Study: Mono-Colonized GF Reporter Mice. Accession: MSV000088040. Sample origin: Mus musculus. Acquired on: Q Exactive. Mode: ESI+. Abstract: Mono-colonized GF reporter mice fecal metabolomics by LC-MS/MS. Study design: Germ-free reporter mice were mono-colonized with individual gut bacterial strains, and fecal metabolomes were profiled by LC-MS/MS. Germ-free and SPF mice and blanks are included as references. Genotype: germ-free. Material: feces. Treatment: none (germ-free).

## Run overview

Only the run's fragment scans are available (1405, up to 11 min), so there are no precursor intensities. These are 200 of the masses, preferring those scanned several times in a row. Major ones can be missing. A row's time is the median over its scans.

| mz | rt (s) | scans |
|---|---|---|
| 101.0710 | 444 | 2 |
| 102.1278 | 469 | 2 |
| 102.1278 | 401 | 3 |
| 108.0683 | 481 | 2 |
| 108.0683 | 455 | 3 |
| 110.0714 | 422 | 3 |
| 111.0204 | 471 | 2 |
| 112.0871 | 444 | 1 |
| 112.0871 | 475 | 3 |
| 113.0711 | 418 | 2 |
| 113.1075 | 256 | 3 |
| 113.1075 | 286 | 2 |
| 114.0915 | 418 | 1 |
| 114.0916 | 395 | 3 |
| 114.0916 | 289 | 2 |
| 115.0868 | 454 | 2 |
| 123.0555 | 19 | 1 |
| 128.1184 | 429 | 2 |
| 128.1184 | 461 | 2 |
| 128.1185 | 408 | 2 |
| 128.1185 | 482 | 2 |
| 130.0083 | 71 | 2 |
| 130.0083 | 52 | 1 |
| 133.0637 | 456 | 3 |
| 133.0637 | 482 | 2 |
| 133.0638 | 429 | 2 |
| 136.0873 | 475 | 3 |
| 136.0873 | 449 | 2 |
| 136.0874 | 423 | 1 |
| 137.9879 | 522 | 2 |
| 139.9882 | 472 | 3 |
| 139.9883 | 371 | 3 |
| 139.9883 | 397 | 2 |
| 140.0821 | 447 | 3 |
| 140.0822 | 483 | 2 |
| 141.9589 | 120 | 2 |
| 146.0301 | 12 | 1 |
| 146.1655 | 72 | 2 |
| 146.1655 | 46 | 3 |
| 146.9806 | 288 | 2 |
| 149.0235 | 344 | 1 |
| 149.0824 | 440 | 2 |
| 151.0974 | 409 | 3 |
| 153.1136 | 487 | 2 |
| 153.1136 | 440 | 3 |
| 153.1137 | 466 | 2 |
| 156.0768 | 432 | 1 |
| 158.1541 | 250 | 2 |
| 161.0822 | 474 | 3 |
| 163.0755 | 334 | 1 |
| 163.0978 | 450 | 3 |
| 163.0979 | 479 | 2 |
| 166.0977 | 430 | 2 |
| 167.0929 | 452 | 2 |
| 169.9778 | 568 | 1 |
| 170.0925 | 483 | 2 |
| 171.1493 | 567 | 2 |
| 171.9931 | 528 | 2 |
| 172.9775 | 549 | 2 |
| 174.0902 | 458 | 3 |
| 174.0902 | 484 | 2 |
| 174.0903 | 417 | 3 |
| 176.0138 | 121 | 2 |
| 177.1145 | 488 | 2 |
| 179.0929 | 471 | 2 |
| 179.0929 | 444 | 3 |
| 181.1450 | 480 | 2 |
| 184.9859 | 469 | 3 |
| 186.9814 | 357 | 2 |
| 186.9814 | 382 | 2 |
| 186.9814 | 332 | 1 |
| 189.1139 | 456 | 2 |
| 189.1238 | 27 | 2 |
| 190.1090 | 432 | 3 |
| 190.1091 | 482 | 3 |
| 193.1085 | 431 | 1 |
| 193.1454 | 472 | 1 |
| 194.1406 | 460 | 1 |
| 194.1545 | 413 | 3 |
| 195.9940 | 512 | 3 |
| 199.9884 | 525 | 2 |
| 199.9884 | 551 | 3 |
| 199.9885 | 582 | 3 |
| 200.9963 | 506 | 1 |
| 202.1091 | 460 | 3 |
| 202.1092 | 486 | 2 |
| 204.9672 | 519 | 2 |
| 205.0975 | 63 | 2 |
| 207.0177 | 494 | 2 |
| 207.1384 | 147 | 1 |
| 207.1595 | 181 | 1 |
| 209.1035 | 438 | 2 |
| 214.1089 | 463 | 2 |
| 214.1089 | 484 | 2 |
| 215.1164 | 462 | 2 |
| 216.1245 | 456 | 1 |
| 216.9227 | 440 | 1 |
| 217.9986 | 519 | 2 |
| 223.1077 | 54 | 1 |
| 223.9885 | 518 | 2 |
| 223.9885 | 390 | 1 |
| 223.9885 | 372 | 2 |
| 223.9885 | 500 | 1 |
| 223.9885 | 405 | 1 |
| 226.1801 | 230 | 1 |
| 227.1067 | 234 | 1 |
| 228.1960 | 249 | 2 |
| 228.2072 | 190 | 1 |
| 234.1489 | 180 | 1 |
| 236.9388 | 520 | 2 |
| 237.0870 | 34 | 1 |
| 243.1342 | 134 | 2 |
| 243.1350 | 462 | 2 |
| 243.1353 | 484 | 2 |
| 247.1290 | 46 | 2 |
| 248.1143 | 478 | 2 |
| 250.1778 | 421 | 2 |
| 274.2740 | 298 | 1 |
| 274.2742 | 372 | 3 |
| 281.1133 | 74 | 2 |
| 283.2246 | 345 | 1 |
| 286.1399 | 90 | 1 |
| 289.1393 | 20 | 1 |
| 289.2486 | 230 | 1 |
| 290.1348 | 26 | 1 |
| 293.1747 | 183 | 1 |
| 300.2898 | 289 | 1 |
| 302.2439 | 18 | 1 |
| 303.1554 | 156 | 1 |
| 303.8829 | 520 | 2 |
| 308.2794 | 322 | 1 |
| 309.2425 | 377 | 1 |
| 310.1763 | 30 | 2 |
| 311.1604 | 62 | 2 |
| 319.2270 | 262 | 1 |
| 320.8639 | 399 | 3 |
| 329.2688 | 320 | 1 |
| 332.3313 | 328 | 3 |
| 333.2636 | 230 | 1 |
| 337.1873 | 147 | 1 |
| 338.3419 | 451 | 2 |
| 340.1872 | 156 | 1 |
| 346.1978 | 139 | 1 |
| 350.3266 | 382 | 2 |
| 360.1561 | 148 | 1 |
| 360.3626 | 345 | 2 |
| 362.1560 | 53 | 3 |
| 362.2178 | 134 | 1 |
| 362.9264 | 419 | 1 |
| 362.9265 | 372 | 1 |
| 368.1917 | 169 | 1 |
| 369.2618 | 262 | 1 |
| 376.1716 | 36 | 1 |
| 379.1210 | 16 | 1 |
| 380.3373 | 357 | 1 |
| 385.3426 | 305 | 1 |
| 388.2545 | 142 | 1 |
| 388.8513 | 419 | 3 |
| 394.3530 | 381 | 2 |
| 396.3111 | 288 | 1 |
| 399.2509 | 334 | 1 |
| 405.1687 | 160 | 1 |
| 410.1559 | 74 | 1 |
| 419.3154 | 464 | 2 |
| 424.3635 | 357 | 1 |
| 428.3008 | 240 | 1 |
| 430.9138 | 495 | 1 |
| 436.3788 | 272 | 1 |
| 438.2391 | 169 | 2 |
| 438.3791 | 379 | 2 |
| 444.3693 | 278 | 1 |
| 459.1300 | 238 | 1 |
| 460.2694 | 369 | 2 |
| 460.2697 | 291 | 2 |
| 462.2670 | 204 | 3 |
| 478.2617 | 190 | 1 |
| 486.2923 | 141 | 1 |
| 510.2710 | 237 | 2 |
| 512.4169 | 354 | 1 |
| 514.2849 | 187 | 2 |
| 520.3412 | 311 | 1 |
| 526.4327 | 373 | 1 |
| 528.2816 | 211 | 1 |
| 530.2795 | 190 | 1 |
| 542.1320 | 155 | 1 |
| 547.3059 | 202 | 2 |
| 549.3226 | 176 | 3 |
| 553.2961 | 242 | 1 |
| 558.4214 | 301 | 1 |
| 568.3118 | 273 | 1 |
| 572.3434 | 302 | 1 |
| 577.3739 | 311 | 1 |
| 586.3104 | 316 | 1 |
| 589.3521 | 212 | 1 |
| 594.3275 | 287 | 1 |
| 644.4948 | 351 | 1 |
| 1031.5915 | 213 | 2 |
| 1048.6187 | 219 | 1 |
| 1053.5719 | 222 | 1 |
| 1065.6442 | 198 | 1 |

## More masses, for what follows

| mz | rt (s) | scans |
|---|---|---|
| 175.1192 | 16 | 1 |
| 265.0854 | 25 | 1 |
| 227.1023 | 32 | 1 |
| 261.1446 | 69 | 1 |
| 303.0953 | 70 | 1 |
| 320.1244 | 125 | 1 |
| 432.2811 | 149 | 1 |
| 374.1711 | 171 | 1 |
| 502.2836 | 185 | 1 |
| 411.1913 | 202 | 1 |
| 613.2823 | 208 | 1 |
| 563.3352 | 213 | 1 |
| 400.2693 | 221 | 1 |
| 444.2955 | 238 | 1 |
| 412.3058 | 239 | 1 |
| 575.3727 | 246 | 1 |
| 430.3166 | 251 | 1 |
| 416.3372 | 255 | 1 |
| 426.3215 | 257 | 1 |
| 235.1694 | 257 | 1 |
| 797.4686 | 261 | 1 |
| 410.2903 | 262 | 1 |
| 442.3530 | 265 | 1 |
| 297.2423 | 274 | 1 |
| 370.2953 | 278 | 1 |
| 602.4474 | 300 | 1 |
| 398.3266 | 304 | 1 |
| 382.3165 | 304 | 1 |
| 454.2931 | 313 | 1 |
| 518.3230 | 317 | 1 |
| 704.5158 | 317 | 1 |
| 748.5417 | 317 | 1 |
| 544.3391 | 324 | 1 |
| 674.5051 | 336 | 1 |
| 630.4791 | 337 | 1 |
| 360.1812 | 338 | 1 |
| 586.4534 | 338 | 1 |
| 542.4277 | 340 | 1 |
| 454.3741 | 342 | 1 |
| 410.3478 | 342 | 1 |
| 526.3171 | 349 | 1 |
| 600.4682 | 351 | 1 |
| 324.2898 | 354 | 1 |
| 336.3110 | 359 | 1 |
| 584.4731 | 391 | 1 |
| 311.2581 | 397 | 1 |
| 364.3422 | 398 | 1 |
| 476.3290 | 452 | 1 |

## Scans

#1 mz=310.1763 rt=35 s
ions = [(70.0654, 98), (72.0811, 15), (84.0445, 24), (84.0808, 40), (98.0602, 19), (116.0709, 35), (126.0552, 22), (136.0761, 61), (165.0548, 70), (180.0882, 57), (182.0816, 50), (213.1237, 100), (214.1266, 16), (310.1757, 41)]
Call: Likely Pro-Pro-Pro, O=C(O)C1CCCN1C(=O)C1CCCN1C(=O)C1CCCN1 or a close isomer (C15H23N3O4, [M+H]+).

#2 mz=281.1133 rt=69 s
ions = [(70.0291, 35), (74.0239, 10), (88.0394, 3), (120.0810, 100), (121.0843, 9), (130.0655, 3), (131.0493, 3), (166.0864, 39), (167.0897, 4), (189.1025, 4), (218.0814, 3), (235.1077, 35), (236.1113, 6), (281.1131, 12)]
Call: [M+H]+ of C13H16N2O5; best candidate, uncertain: beta-aspartyl-phenylalanine, NC(CC(=O)NC(Cc1ccccc1)C(=O)O)C(=O)O.
Possible structures for C13H16N2O5 [M+H]+ (probability): 0.62 beta-aspartyl-phenylalanine, NC(CC(=O)NC(Cc1ccccc1)C(=O)O)C(=O)O; 0.05 Asp-Phe, NC(CC(=O)O)C(=O)NC(Cc1ccccc1)C(=O)O; 0.33 other

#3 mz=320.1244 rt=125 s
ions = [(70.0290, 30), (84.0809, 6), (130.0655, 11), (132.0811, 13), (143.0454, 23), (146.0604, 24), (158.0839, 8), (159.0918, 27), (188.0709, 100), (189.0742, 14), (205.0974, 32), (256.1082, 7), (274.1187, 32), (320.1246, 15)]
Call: Tentatively NC(CC(=O)NC(Cc1c[nH]c2ccccc12)C(=O)O)C(=O)O or a related isomer (C15H17N3O5, [M+H]+).
Possible structures for C15H17N3O5 [M+H]+ (probability): 0.40 NC(CC(=O)NC(Cc1c[nH]c2ccccc12)C(=O)O)C(=O)O; 0.21 aspartyltryptophan, NC(CC(=O)O)C(=O)NC(Cc1c[nH]c2ccccc12)C(=O)O; 0.39 other

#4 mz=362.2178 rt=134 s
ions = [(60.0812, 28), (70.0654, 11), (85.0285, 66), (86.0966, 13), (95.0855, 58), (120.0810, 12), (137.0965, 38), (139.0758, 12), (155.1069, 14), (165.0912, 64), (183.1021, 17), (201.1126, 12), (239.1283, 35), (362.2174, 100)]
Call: [M+H]+ of CAR 10:1;O3, C17H31NO7.

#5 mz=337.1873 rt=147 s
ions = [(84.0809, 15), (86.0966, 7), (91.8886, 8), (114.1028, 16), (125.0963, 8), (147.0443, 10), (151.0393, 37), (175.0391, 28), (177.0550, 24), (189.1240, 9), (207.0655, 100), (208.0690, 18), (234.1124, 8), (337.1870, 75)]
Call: Likely Sinapoylagmatine, COc1cc(C=CC(=O)NCCCCN=C(N)N)cc(OC)c1O or a close isomer (C16H24N4O4, [M+H]+).
Possible structures for C16H24N4O4 [M+H]+ (probability): 0.42 Sinapoylagmatine, COc1cc(C=CC(=O)NCCCCN=C(N)N)cc(OC)c1O; 0.58 other

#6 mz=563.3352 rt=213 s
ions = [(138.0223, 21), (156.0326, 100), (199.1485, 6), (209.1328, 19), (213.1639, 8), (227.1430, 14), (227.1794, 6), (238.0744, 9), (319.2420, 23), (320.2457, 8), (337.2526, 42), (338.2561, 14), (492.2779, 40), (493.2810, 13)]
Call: Likely CC(CCC(=O)NC(CO)CS(=O)(=O)O)C1CCC2C3C(O)CC4CC(O)CCC4(C)C3CC(O)C12C (C27H47NO8S, [M+NH4]+). Class: Steroids and steroid derivatives.
Possible structures for C27H47NO8S [M+NH4]+ (probability): 0.70 CC(CCC(=O)NC(CO)CS(=O)(=O)O)C1CCC2C3C(O)CC4CC(O)CCC4(C)C3CC(O)C12C; 0.30 other

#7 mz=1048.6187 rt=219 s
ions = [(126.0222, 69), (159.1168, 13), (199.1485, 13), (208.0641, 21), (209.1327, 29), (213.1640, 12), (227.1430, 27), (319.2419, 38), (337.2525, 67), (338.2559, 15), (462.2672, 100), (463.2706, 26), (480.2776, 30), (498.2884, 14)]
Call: Likely Taurocholic acid, CC(CCC(=O)NCCS(=O)(=O)O)C1CCC2C3C(O)CC4CC(O)CCC4(C)C3CC(O)C12C or a close isomer (C26H45NO7S, [2M+NH4]+). Class: Steroids and steroid derivatives. This ion alone may not settle the call.

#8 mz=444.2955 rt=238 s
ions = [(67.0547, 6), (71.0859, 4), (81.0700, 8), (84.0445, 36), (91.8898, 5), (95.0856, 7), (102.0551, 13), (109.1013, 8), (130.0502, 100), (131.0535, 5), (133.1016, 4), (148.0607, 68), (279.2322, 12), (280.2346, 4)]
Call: Tentatively 2-(17-carboxyheptadecanoylamino)pentanedioic acid, O=C(O)CCCCCCCCCCCCCCCCC(=O)NC(CCC(=O)O)C(=O)O or a related isomer (C23H41NO7, [M+H]+).
Possible structures for C23H41NO7 [M+H]+ (probability): 0.17 2-(17-carboxyheptadecanoylamino)pentanedioic acid, O=C(O)CCCCCCCCCCCCCCCCC(=O)NC(CCC(=O)O)C(=O)O; 0.05 O=C(O)CCC(NC(=O)CCCCCCCC1OC1CCCCCCCCO)C(=O)O (in silico); 0.04 CCCCCCC(O)CC1OC1CCCCCCCC(=O)NC(CCC(=O)O)C(=O)O (in silico); 0.74 other

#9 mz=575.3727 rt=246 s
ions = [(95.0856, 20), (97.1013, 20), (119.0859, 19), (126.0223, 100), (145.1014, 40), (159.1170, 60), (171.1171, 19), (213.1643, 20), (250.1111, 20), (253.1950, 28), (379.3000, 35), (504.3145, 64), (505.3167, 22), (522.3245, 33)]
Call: Tentatively CC(CCCC(C)C1CCC2C3C(O)CC4CC(O)CCC4(C)C3CC(O)C12C)C(=O)NCCS(=O)(=O)O or a related isomer (C29H51NO7S, [M+NH4]+). Class: Steroids and steroid derivatives.
Possible structures for C29H51NO7S [M+NH4]+ (probability): 0.27 CC(CCCC(C)C1CCC2C3C(O)CC4CC(O)CCC4(C)C3CC(O)C12C)C(=O)NCCS(=O)(=O)O; 0.03 CC(CCCC(C)C1CCC2C3C(O)CC4CC(O)CC(O)C4(C)C3CCC12C)C(=O)NCCS(=O)(=O)O; 0.70 other

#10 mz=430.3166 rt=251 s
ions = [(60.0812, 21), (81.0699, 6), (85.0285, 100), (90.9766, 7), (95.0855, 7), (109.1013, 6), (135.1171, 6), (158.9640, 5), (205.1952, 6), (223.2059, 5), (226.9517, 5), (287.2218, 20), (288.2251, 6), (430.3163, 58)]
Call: CAR 16:1;O2, C23H43NO6, [M+H]+; acylcarnitine by its class-specific fragments. Only the carbons, unsaturation and extra oxygens of the chain are known.

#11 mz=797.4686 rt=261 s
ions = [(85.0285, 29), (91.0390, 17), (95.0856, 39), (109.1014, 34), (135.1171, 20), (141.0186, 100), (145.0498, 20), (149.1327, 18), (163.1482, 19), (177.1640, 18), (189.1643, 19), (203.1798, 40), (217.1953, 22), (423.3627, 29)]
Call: Tentatively Soyasaponin III, CC1(C)CC(O)C2(C)CCC3(C)C(=CCC4C5(C)CCC(OC6OC(C(=O)O)C(O)C(O)C6OC6OC(CO)C(O)C(O)C6O)C(C)(CO)C5CCC43C)C2C1 or a related isomer (C42H68O14, [M+H]+).
Possible structures for C42H68O14 [M+H]+ (probability): 0.29 Soyasaponin III, CC1(C)CC(O)C2(C)CCC3(C)C(=CCC4C5(C)CCC(OC6OC(C(=O)O)C(O)C(O)C6OC6OC(CO)C(O)C(O)C6O)C(C)(CO)C5CCC43C)C2C1; 0.71 other

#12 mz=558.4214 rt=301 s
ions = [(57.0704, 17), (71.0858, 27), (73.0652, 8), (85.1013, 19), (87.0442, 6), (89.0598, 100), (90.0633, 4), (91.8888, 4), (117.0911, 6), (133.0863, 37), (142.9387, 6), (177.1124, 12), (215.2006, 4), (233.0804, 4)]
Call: [M+NH4]+ of C27H56O10; best candidate, uncertain: CCCCCCCCCOCCOCCOCCOCCOCCOCCOCCOCCOCCO. Class: Organooxygen compounds.
Possible structures for C27H56O10 [M+NH4]+ (probability): 0.52 CCCCCCCCCOCCOCCOCCOCCOCCOCCOCCOCCOCCO; 0.48 other

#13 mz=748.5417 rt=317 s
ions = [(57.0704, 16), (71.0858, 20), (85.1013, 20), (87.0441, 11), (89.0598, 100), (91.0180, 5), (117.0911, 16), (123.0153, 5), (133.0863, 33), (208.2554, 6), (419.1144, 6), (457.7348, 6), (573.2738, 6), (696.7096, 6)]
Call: Tentatively CCCCCCCCCCOCCOCCOCCOCCOCCOCCOCCOCCOCCOCCOCCOCCOCCO or a related isomer (C36H74O14, [M+NH4]+). Class: Organooxygen compounds.

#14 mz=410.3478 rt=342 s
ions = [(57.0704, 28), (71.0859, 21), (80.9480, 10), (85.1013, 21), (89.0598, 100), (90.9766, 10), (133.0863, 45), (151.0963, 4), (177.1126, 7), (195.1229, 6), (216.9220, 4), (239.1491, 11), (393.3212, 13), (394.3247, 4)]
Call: Tentatively 2-[2-[2-[2-(2-undecoxyethoxy)ethoxy]ethoxy]ethoxy]ethanol, CCCCCCCCCCCOCCOCCOCCOCCOCCO or a related isomer (C21H44O6, [M+NH4]+). Class: Organooxygen compounds.

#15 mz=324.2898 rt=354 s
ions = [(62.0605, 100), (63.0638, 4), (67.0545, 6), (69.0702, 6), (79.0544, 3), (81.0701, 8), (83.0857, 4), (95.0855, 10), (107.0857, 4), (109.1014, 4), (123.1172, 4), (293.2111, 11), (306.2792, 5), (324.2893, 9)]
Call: Tentatively the lipid NAE 18:2 (C20H37NO2, [M+H]+).

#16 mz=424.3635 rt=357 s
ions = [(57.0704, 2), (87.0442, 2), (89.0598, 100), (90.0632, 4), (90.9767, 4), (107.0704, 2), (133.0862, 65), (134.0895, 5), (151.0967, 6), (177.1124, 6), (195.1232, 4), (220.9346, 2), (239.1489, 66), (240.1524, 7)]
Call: Likely Laureth-5, CCCCCCCCCCCCOCCOCCOCCOCCOCCO or a close isomer (C22H46O6, [M+NH4]+).
Possible structures for C22H46O6 [M+NH4]+ (probability): 0.49 Laureth-5, CCCCCCCCCCCCOCCOCCOCCOCCOCCO; 0.17 CCCCCCCCCCC(C)OCCOCCOCCOCCOCCO; 0.09 CCCCCCCCCC(CC)OCCOCCOCCOCCOCCO; 0.04 CCCCCCCC(CCCC)OCCOCCOCCOCCOCCO; 0.21 other

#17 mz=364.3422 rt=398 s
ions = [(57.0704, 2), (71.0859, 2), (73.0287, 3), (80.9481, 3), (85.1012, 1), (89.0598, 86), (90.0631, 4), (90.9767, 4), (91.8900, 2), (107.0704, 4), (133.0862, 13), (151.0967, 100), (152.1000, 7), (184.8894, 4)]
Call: Tentatively 2-[2-(2-tetradecoxyethoxy)ethoxy]ethanol, CCCCCCCCCCCCCCOCCOCCOCCO or a related isomer (C20H42O4, [M+NH4]+). Class: Organooxygen compounds.

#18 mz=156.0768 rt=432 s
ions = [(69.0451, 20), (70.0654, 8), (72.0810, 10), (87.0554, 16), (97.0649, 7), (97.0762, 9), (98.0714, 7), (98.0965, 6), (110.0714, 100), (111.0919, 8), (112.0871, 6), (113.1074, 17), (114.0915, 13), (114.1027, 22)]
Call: [M+H]+ of C6H9N3O2; best candidate, uncertain: histidine, NC(Cc1c[nH]cn1)C(=O)O.
Possible structures for C6H9N3O2 [M+H]+ (probability): 0.62 histidine, NC(Cc1c[nH]cn1)C(=O)O; 0.38 other

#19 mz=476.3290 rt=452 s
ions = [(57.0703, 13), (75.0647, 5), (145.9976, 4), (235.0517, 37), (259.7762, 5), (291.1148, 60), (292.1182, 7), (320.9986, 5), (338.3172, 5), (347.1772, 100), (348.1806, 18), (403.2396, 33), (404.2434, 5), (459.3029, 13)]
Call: [M+NH4]+ of C28H43O3P; best candidate, uncertain: bis(2,4-ditert-butylphenyl) hydrogen phosphite, CC(C)(C)c1ccc(OP(O)Oc2ccc(C(C)(C)C)cc2C(C)(C)C)c(C(C)(C)C)c1.
Possible structures for C28H43O3P [M+NH4]+ (probability): 0.58 bis(2,4-ditert-butylphenyl) hydrogen phosphite, CC(C)(C)c1ccc(OP(O)Oc2ccc(C(C)(C)C)cc2C(C)(C)C)c(C(C)(C)C)c1; 0.42 other

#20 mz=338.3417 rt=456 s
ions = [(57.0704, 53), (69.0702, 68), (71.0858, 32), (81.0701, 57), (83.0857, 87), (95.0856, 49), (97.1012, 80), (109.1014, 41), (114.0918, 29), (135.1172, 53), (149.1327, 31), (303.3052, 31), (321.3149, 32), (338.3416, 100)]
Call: [M+H]+ of FA 22:1 amide, C22H43NO; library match, given at the level the spectrum supports. Compound class: fatty acid amide.

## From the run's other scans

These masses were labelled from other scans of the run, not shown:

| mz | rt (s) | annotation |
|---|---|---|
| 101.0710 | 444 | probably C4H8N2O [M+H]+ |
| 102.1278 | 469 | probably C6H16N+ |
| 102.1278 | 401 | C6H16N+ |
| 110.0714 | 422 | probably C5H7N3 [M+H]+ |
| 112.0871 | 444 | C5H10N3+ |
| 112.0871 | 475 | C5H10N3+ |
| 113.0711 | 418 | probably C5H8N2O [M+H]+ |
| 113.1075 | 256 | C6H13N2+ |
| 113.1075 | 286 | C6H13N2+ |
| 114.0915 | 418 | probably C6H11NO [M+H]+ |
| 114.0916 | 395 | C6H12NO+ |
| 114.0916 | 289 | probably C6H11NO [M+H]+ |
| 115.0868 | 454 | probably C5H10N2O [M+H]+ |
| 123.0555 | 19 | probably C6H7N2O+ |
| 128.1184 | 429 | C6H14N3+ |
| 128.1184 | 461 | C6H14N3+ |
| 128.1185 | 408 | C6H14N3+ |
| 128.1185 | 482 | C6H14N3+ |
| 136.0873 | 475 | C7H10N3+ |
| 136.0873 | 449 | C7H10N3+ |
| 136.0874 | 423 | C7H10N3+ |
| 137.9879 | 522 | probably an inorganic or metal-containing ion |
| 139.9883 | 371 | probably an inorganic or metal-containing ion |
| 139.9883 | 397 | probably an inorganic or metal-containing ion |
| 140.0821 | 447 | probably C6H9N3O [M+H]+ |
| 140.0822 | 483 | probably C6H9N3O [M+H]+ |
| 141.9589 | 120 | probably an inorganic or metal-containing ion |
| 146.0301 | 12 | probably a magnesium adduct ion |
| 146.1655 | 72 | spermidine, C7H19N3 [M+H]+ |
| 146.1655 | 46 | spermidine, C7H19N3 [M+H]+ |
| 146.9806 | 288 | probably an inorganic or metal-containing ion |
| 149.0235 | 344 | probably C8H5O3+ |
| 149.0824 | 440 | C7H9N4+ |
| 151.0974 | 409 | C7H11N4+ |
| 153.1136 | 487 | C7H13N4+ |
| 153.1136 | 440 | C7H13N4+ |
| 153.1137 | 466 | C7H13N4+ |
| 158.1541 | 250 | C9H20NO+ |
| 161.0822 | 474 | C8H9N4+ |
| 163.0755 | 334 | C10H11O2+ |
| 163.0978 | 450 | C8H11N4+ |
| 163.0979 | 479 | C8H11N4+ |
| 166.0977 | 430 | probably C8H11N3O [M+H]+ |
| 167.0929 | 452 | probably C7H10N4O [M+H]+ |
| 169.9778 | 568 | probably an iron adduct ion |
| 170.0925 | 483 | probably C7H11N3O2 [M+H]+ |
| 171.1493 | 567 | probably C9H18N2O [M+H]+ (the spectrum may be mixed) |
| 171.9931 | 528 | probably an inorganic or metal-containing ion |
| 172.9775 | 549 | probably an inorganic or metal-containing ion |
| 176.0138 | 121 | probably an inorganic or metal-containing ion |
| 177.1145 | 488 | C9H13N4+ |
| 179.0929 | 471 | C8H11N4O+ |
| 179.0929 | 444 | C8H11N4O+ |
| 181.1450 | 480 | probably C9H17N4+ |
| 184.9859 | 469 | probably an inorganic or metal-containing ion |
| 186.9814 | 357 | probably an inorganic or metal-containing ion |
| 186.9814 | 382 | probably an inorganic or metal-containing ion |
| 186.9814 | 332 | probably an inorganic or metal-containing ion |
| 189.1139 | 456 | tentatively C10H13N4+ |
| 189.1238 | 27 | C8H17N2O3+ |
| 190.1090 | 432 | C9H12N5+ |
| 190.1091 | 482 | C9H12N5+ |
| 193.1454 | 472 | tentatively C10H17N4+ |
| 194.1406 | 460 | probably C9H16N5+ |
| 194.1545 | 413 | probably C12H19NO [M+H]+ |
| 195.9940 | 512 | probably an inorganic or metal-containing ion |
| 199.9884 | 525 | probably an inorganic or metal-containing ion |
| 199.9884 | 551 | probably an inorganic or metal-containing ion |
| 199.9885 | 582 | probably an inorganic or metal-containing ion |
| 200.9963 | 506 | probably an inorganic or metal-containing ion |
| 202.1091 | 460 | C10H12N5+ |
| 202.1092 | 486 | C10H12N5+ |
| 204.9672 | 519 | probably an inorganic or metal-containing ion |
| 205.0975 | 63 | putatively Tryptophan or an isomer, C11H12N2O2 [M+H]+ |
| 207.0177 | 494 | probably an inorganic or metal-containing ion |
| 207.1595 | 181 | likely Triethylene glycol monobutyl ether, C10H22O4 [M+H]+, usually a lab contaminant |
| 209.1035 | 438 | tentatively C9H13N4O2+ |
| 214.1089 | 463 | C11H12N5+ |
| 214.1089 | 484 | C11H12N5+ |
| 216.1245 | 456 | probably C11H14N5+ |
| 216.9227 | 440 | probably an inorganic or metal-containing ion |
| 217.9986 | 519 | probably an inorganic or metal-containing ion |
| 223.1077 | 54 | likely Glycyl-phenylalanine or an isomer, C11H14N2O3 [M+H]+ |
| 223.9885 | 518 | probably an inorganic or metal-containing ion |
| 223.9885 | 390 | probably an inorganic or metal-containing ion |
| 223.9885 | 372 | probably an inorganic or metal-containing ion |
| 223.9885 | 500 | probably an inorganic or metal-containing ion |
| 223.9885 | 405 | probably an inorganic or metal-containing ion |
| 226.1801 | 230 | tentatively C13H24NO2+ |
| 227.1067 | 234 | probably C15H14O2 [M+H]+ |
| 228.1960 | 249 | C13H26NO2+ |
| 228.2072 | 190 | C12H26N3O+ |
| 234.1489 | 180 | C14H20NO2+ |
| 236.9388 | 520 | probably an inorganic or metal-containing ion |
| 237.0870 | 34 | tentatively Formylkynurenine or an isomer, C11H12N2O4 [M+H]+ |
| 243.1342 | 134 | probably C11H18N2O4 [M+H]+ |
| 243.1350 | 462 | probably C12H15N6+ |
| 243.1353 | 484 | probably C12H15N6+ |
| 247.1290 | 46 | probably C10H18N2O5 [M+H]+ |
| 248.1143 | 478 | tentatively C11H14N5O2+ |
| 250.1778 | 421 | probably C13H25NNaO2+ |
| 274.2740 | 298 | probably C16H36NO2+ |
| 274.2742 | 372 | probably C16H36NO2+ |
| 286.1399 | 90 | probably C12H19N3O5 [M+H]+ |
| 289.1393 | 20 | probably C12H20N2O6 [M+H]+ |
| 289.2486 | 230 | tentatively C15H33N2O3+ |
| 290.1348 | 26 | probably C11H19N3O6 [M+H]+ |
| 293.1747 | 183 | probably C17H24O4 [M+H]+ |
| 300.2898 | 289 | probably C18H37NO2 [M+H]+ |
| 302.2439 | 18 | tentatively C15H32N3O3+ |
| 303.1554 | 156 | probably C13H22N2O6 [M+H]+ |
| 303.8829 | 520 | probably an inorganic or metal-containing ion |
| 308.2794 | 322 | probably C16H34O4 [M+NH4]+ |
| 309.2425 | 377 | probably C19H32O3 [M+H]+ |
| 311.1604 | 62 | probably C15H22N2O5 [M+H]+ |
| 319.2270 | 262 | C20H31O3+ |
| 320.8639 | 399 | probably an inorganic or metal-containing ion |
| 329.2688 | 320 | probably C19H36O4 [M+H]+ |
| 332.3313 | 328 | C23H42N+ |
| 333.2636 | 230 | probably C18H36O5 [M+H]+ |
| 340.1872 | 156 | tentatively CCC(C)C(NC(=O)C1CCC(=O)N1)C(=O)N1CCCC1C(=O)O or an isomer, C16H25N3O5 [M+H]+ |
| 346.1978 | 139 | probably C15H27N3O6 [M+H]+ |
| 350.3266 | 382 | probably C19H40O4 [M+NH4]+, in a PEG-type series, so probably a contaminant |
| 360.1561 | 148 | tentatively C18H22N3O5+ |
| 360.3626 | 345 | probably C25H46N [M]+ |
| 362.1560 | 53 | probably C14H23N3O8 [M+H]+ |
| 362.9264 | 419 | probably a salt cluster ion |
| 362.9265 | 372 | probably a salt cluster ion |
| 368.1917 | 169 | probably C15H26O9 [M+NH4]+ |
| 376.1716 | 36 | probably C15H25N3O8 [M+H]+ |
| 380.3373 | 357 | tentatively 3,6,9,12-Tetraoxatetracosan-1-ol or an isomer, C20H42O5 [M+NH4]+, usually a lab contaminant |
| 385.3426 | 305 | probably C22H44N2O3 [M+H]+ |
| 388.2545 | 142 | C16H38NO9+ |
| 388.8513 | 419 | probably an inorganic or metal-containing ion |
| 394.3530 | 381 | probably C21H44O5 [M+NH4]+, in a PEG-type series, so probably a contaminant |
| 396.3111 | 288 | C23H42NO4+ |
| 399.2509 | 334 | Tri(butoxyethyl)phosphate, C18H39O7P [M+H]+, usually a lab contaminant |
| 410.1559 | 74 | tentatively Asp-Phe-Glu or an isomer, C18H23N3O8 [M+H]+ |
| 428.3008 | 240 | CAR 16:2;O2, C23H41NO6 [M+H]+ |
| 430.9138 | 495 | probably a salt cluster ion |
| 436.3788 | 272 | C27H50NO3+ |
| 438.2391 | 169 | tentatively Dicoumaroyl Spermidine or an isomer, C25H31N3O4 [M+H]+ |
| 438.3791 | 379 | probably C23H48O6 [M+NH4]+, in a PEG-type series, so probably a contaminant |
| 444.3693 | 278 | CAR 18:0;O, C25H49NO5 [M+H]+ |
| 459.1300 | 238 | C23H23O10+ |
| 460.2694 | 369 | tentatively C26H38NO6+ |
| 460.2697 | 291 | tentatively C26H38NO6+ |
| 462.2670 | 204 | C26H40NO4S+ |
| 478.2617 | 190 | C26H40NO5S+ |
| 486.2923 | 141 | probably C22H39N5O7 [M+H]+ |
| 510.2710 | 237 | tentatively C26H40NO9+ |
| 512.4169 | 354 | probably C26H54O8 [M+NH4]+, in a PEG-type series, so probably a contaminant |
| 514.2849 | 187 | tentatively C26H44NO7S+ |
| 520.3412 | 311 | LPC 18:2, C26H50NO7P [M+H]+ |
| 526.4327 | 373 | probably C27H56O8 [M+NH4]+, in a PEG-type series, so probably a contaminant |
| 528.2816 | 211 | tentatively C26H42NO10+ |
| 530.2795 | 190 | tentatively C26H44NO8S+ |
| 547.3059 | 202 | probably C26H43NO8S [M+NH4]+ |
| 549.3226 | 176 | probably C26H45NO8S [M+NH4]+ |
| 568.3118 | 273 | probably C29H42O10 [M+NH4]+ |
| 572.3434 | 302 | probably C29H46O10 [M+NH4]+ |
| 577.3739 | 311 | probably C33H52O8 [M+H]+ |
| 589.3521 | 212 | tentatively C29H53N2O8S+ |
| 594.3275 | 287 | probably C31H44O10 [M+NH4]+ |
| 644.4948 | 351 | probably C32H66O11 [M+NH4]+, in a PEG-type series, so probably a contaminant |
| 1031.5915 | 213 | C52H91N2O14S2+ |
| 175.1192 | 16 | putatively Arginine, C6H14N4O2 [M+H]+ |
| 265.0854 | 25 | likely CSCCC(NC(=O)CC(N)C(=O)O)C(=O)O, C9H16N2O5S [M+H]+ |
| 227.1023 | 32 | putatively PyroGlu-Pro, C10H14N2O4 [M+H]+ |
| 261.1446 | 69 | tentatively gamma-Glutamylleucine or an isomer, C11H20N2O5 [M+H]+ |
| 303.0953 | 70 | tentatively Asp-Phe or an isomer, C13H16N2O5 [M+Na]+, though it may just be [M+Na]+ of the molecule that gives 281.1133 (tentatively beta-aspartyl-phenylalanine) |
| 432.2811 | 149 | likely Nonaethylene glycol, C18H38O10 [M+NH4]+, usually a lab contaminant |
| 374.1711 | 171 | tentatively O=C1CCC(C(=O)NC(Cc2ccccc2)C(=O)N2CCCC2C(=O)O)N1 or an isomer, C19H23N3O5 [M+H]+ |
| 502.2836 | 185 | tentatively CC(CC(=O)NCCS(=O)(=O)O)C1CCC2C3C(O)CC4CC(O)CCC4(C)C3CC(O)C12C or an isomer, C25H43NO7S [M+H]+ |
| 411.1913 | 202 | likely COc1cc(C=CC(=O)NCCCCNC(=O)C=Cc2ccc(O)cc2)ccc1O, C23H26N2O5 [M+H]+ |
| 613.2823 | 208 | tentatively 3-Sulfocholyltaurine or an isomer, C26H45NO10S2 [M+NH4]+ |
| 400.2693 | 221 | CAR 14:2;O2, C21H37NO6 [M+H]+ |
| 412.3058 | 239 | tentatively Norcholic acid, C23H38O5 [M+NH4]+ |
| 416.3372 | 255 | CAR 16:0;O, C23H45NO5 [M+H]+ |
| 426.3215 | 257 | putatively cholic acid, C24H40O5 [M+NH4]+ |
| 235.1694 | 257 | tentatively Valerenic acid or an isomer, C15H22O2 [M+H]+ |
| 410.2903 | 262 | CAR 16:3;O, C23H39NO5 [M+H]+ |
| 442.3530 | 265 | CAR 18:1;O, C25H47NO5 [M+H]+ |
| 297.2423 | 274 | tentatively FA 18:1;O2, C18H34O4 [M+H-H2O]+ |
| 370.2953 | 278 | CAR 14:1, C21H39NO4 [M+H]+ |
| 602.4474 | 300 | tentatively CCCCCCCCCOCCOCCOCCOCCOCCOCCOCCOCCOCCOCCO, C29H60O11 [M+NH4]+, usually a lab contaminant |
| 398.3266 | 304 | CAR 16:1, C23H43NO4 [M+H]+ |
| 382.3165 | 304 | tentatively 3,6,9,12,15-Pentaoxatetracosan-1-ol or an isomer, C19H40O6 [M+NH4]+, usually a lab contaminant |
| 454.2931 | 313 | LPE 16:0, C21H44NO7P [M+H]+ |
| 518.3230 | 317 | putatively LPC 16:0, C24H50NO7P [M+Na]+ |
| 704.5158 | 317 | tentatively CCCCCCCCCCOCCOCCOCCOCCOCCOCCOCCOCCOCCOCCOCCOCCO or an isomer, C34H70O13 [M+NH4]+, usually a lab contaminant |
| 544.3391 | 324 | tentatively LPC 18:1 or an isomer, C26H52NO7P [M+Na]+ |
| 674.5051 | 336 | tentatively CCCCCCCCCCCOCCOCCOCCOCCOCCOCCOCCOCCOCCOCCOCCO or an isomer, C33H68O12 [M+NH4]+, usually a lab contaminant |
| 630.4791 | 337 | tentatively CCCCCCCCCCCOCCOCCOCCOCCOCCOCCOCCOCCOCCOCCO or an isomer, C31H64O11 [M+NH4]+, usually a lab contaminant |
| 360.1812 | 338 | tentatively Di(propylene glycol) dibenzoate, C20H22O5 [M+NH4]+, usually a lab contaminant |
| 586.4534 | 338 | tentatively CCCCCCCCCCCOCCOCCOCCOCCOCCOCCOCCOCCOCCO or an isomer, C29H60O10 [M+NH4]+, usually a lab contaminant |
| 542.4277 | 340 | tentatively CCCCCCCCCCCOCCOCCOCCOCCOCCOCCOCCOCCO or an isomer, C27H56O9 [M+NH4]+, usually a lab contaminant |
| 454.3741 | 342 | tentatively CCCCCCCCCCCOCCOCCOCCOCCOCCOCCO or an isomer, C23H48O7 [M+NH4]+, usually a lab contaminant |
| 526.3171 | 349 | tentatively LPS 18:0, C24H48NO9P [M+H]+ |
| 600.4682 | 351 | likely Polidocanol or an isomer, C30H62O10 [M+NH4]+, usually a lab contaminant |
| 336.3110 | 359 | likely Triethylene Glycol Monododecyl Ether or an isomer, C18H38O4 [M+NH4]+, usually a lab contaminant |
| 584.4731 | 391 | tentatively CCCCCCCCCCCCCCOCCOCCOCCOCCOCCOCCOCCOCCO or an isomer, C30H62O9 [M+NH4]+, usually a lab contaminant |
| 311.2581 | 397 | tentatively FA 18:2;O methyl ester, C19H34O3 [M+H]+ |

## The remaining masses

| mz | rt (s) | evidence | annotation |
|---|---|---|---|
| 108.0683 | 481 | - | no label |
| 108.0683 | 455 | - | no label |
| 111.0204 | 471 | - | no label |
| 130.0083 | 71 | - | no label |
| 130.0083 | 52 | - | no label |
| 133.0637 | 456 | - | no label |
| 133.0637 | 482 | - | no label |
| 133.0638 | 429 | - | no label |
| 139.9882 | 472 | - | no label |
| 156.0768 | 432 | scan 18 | tentatively histidine, C6H9N3O2 [M+H]+ |
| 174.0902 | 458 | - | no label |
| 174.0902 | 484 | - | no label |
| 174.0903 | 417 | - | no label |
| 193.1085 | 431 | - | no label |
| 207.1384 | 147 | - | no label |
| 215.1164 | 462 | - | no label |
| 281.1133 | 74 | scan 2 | tentatively beta-aspartyl-phenylalanine, C13H16N2O5 [M+H]+ |
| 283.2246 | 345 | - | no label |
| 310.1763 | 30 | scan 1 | likely Pro-Pro-Pro or an isomer, C15H23N3O4 [M+H]+ |
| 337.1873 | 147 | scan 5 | likely Sinapoylagmatine or an isomer, C16H24N4O4 [M+H]+ |
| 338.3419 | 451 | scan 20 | putatively FA 22:1 amide, C22H43NO [M+H]+, usually a lab contaminant |
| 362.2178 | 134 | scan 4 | CAR 10:1;O3, C17H31NO7 [M+H]+ |
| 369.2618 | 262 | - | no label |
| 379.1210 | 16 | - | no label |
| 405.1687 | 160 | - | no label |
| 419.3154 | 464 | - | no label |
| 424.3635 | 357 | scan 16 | likely Laureth-5 or an isomer, C22H46O6 [M+NH4]+, usually a lab contaminant |
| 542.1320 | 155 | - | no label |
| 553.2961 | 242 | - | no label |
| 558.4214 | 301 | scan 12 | tentatively CCCCCCCCCOCCOCCOCCOCCOCCOCCOCCOCCOCCO, C27H56O10 [M+NH4]+, usually a lab contaminant |
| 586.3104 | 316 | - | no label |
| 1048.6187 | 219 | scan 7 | likely Taurocholic acid or an isomer, C26H45NO7S [2M+NH4]+ |
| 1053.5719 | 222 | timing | probably [2M+Na]+ of the molecule that gives 1048.6187 (likely Taurocholic acid or an isomer) |
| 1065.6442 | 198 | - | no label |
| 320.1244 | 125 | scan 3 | tentatively NC(CC(=O)NC(Cc1c[nH]c2ccccc12)C(=O)O)C(=O)O or an isomer, C15H17N3O5 [M+H]+ |
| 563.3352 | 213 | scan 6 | likely CC(CCC(=O)NC(CO)CS(=O)(=O)O)C1CCC2C3C(O)CC4CC(O)CCC4(C)C3CC(O)C12C, C27H47NO8S [M+NH4]+ |
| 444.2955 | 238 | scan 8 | tentatively 2-(17-carboxyheptadecanoylamino)pentanedioic acid or an isomer, C23H41NO7 [M+H]+ |
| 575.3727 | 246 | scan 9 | tentatively CC(CCCC(C)C1CCC2C3C(O)CC4CC(O)CCC4(C)C3CC(O)C12C)C(=O)NCCS(=O)(=O)O or an isomer, C29H51NO7S [M+NH4]+ |
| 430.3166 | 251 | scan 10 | CAR 16:1;O2, C23H43NO6 [M+H]+ |
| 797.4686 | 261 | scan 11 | tentatively Soyasaponin III or an isomer, C42H68O14 [M+H]+ |
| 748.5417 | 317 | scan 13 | tentatively CCCCCCCCCCOCCOCCOCCOCCOCCOCCOCCOCCOCCOCCOCCOCCOCCO or an isomer, C36H74O14 [M+NH4]+, usually a lab contaminant |
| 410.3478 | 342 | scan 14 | tentatively 2-[2-[2-[2-(2-undecoxyethoxy)ethoxy]ethoxy]ethoxy]ethanol or an isomer, C21H44O6 [M+NH4]+, usually a lab contaminant |
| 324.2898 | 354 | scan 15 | tentatively NAE 18:2, C20H37NO2 [M+H]+ |
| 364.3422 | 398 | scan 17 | tentatively 2-[2-(2-tetradecoxyethoxy)ethoxy]ethanol or an isomer, C20H42O4 [M+NH4]+, usually a lab contaminant |
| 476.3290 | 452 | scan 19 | tentatively bis(2,4-ditert-butylphenyl) hydrogen phosphite, C28H43O3P [M+NH4]+, usually a lab contaminant |

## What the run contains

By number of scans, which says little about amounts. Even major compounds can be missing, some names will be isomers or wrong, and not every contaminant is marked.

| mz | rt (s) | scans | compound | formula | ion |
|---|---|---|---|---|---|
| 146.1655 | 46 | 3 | spermidine | C7H19N3 | [M+H]+ |
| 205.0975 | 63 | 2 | putatively Tryptophan or an isomer | C11H12N2O2 | [M+H]+ |
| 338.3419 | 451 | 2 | putatively FA 22:1 amide, usually a lab contaminant | C22H43NO | [M+H]+ |
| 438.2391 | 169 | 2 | tentatively Dicoumaroyl Spermidine or an isomer | C25H31N3O4 | [M+H]+ |
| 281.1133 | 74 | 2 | tentatively beta-aspartyl-phenylalanine | C13H16N2O5 | [M+H]+ |
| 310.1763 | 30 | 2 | likely Pro-Pro-Pro or an isomer | C15H23N3O4 | [M+H]+ |
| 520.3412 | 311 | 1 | LPC 18:2 | C26H50NO7P | [M+H]+ |
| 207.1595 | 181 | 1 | likely Triethylene glycol monobutyl ether, usually a lab contaminant | C10H22O4 | [M+H]+ |
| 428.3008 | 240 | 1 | CAR 16:2;O2 | C23H41NO6 | [M+H]+ |
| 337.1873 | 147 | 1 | likely Sinapoylagmatine or an isomer | C16H24N4O4 | [M+H]+ |
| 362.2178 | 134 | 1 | CAR 10:1;O3 | C17H31NO7 | [M+H]+ |
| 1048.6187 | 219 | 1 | likely Taurocholic acid or an isomer | C26H45NO7S | [2M+NH4]+ |
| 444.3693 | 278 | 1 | CAR 18:0;O | C25H49NO5 | [M+H]+ |
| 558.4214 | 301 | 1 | tentatively CCCCCCCCCOCCOCCOCCOCCOCCOCCOCCOCCOCCO, usually a lab contaminant | C27H56O10 | [M+NH4]+ |
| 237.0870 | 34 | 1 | tentatively Formylkynurenine or an isomer | C11H12N2O4 | [M+H]+ |
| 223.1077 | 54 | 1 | likely Glycyl-phenylalanine or an isomer | C11H14N2O3 | [M+H]+ |
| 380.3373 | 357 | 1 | tentatively 3,6,9,12-Tetraoxatetracosan-1-ol or an isomer, usually a lab contaminant | C20H42O5 | [M+NH4]+ |
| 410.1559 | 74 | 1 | tentatively Asp-Phe-Glu or an isomer | C18H23N3O8 | [M+H]+ |
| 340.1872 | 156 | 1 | tentatively CCC(C)C(NC(=O)C1CCC(=O)N1)C(=O)N1CCCC1C(=O)O or an isomer | C16H25N3O5 | [M+H]+ |
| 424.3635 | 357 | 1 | likely Laureth-5 or an isomer, usually a lab contaminant | C22H46O6 | [M+NH4]+ |
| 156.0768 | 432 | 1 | tentatively histidine | C6H9N3O2 | [M+H]+ |
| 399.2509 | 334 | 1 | Tri(butoxyethyl)phosphate, usually a lab contaminant | C18H39O7P | [M+H]+ |
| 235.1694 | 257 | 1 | tentatively Valerenic acid or an isomer | C15H22O2 | [M+H]+ |
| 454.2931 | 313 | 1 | LPE 16:0 | C21H44NO7P | [M+H]+ |
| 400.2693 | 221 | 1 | CAR 14:2;O2 | C21H37NO6 | [M+H]+ |
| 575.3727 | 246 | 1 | tentatively CC(CCCC(C)C1CCC2C3C(O)CC4CC(O)CCC4(C)C3CC(O)C12C)C(=O)NCCS(=O)(=O)O or an isomer | C29H51NO7S | [M+NH4]+ |
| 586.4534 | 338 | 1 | tentatively CCCCCCCCCCCOCCOCCOCCOCCOCCOCCOCCOCCOCCO or an isomer, usually a lab contaminant | C29H60O10 | [M+NH4]+ |
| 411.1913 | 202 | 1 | likely COc1cc(C=CC(=O)NCCCCNC(=O)C=Cc2ccc(O)cc2)ccc1O | C23H26N2O5 | [M+H]+ |
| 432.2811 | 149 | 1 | likely Nonaethylene glycol, usually a lab contaminant | C18H38O10 | [M+NH4]+ |
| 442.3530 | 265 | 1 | CAR 18:1;O | C25H47NO5 | [M+H]+ |
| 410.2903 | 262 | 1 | CAR 16:3;O | C23H39NO5 | [M+H]+ |
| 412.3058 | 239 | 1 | tentatively Norcholic acid | C23H38O5 | [M+NH4]+ |
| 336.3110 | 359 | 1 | likely Triethylene Glycol Monododecyl Ether or an isomer, usually a lab contaminant | C18H38O4 | [M+NH4]+ |
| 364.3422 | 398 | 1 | tentatively 2-[2-(2-tetradecoxyethoxy)ethoxy]ethanol or an isomer, usually a lab contaminant | C20H42O4 | [M+NH4]+ |
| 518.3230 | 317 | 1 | putatively LPC 16:0 | C24H50NO7P | [M+Na]+ |
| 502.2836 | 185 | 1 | tentatively CC(CC(=O)NCCS(=O)(=O)O)C1CCC2C3C(O)CC4CC(O)CCC4(C)C3CC(O)C12C or an isomer | C25H43NO7S | [M+H]+ |
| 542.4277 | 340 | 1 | tentatively CCCCCCCCCCCOCCOCCOCCOCCOCCOCCOCCOCCO or an isomer, usually a lab contaminant | C27H56O9 | [M+NH4]+ |
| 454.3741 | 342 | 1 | tentatively CCCCCCCCCCCOCCOCCOCCOCCOCCOCCO or an isomer, usually a lab contaminant | C23H48O7 | [M+NH4]+ |
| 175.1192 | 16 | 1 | putatively Arginine | C6H14N4O2 | [M+H]+ |
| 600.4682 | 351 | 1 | likely Polidocanol or an isomer, usually a lab contaminant | C30H62O10 | [M+NH4]+ |
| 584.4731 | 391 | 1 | tentatively CCCCCCCCCCCCCCOCCOCCOCCOCCOCCOCCOCCOCCO or an isomer, usually a lab contaminant | C30H62O9 | [M+NH4]+ |
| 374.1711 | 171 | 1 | tentatively O=C1CCC(C(=O)NC(Cc2ccccc2)C(=O)N2CCCC2C(=O)O)N1 or an isomer | C19H23N3O5 | [M+H]+ |
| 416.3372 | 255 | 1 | CAR 16:0;O | C23H45NO5 | [M+H]+ |
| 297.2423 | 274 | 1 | tentatively FA 18:1;O2 | C18H34O4 | [M+H-H2O]+ |
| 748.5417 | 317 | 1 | tentatively CCCCCCCCCCOCCOCCOCCOCCOCCOCCOCCOCCOCCOCCOCCOCCOCCO or an isomer, usually a lab contaminant | C36H74O14 | [M+NH4]+ |
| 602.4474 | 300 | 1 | tentatively CCCCCCCCCOCCOCCOCCOCCOCCOCCOCCOCCOCCOCCO, usually a lab contaminant | C29H60O11 | [M+NH4]+ |
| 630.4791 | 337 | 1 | tentatively CCCCCCCCCCCOCCOCCOCCOCCOCCOCCOCCOCCOCCOCCO or an isomer, usually a lab contaminant | C31H64O11 | [M+NH4]+ |
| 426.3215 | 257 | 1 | putatively cholic acid | C24H40O5 | [M+NH4]+ |
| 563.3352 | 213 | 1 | likely CC(CCC(=O)NC(CO)CS(=O)(=O)O)C1CCC2C3C(O)CC4CC(O)CCC4(C)C3CC(O)C12C | C27H47NO8S | [M+NH4]+ |
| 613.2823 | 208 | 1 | tentatively 3-Sulfocholyltaurine or an isomer | C26H45NO10S2 | [M+NH4]+ |
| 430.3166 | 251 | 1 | CAR 16:1;O2 | C23H43NO6 | [M+H]+ |
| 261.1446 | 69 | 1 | tentatively gamma-Glutamylleucine or an isomer | C11H20N2O5 | [M+H]+ |
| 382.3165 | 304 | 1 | tentatively 3,6,9,12,15-Pentaoxatetracosan-1-ol or an isomer, usually a lab contaminant | C19H40O6 | [M+NH4]+ |
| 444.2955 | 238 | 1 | tentatively 2-(17-carboxyheptadecanoylamino)pentanedioic acid or an isomer | C23H41NO7 | [M+H]+ |
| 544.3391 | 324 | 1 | tentatively LPC 18:1 or an isomer | C26H52NO7P | [M+Na]+ |
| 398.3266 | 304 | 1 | CAR 16:1 | C23H43NO4 | [M+H]+ |
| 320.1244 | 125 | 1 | tentatively NC(CC(=O)NC(Cc1c[nH]c2ccccc12)C(=O)O)C(=O)O or an isomer | C15H17N3O5 | [M+H]+ |
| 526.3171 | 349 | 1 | tentatively LPS 18:0 | C24H48NO9P | [M+H]+ |
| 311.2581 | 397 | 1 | tentatively FA 18:2;O methyl ester | C19H34O3 | [M+H]+ |
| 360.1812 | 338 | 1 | tentatively Di(propylene glycol) dibenzoate, usually a lab contaminant | C20H22O5 | [M+NH4]+ |
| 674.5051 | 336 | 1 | tentatively CCCCCCCCCCCOCCOCCOCCOCCOCCOCCOCCOCCOCCOCCOCCO or an isomer, usually a lab contaminant | C33H68O12 | [M+NH4]+ |
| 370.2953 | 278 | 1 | CAR 14:1 | C21H39NO4 | [M+H]+ |
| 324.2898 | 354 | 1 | tentatively NAE 18:2 | C20H37NO2 | [M+H]+ |
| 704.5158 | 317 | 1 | tentatively CCCCCCCCCCOCCOCCOCCOCCOCCOCCOCCOCCOCCOCCOCCOCCO or an isomer, usually a lab contaminant | C34H70O13 | [M+NH4]+ |
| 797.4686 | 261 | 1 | tentatively Soyasaponin III or an isomer | C42H68O14 | [M+H]+ |
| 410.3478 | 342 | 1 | tentatively 2-[2-[2-[2-(2-undecoxyethoxy)ethoxy]ethoxy]ethoxy]ethanol or an isomer, usually a lab contaminant | C21H44O6 | [M+NH4]+ |
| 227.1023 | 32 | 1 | putatively PyroGlu-Pro | C10H14N2O4 | [M+H]+ |
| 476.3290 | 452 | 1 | tentatively bis(2,4-ditert-butylphenyl) hydrogen phosphite, usually a lab contaminant | C28H43O3P | [M+NH4]+ |
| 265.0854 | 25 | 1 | likely CSCCC(NC(=O)CC(N)C(=O)O)C(=O)O | C9H16N2O5S | [M+H]+ |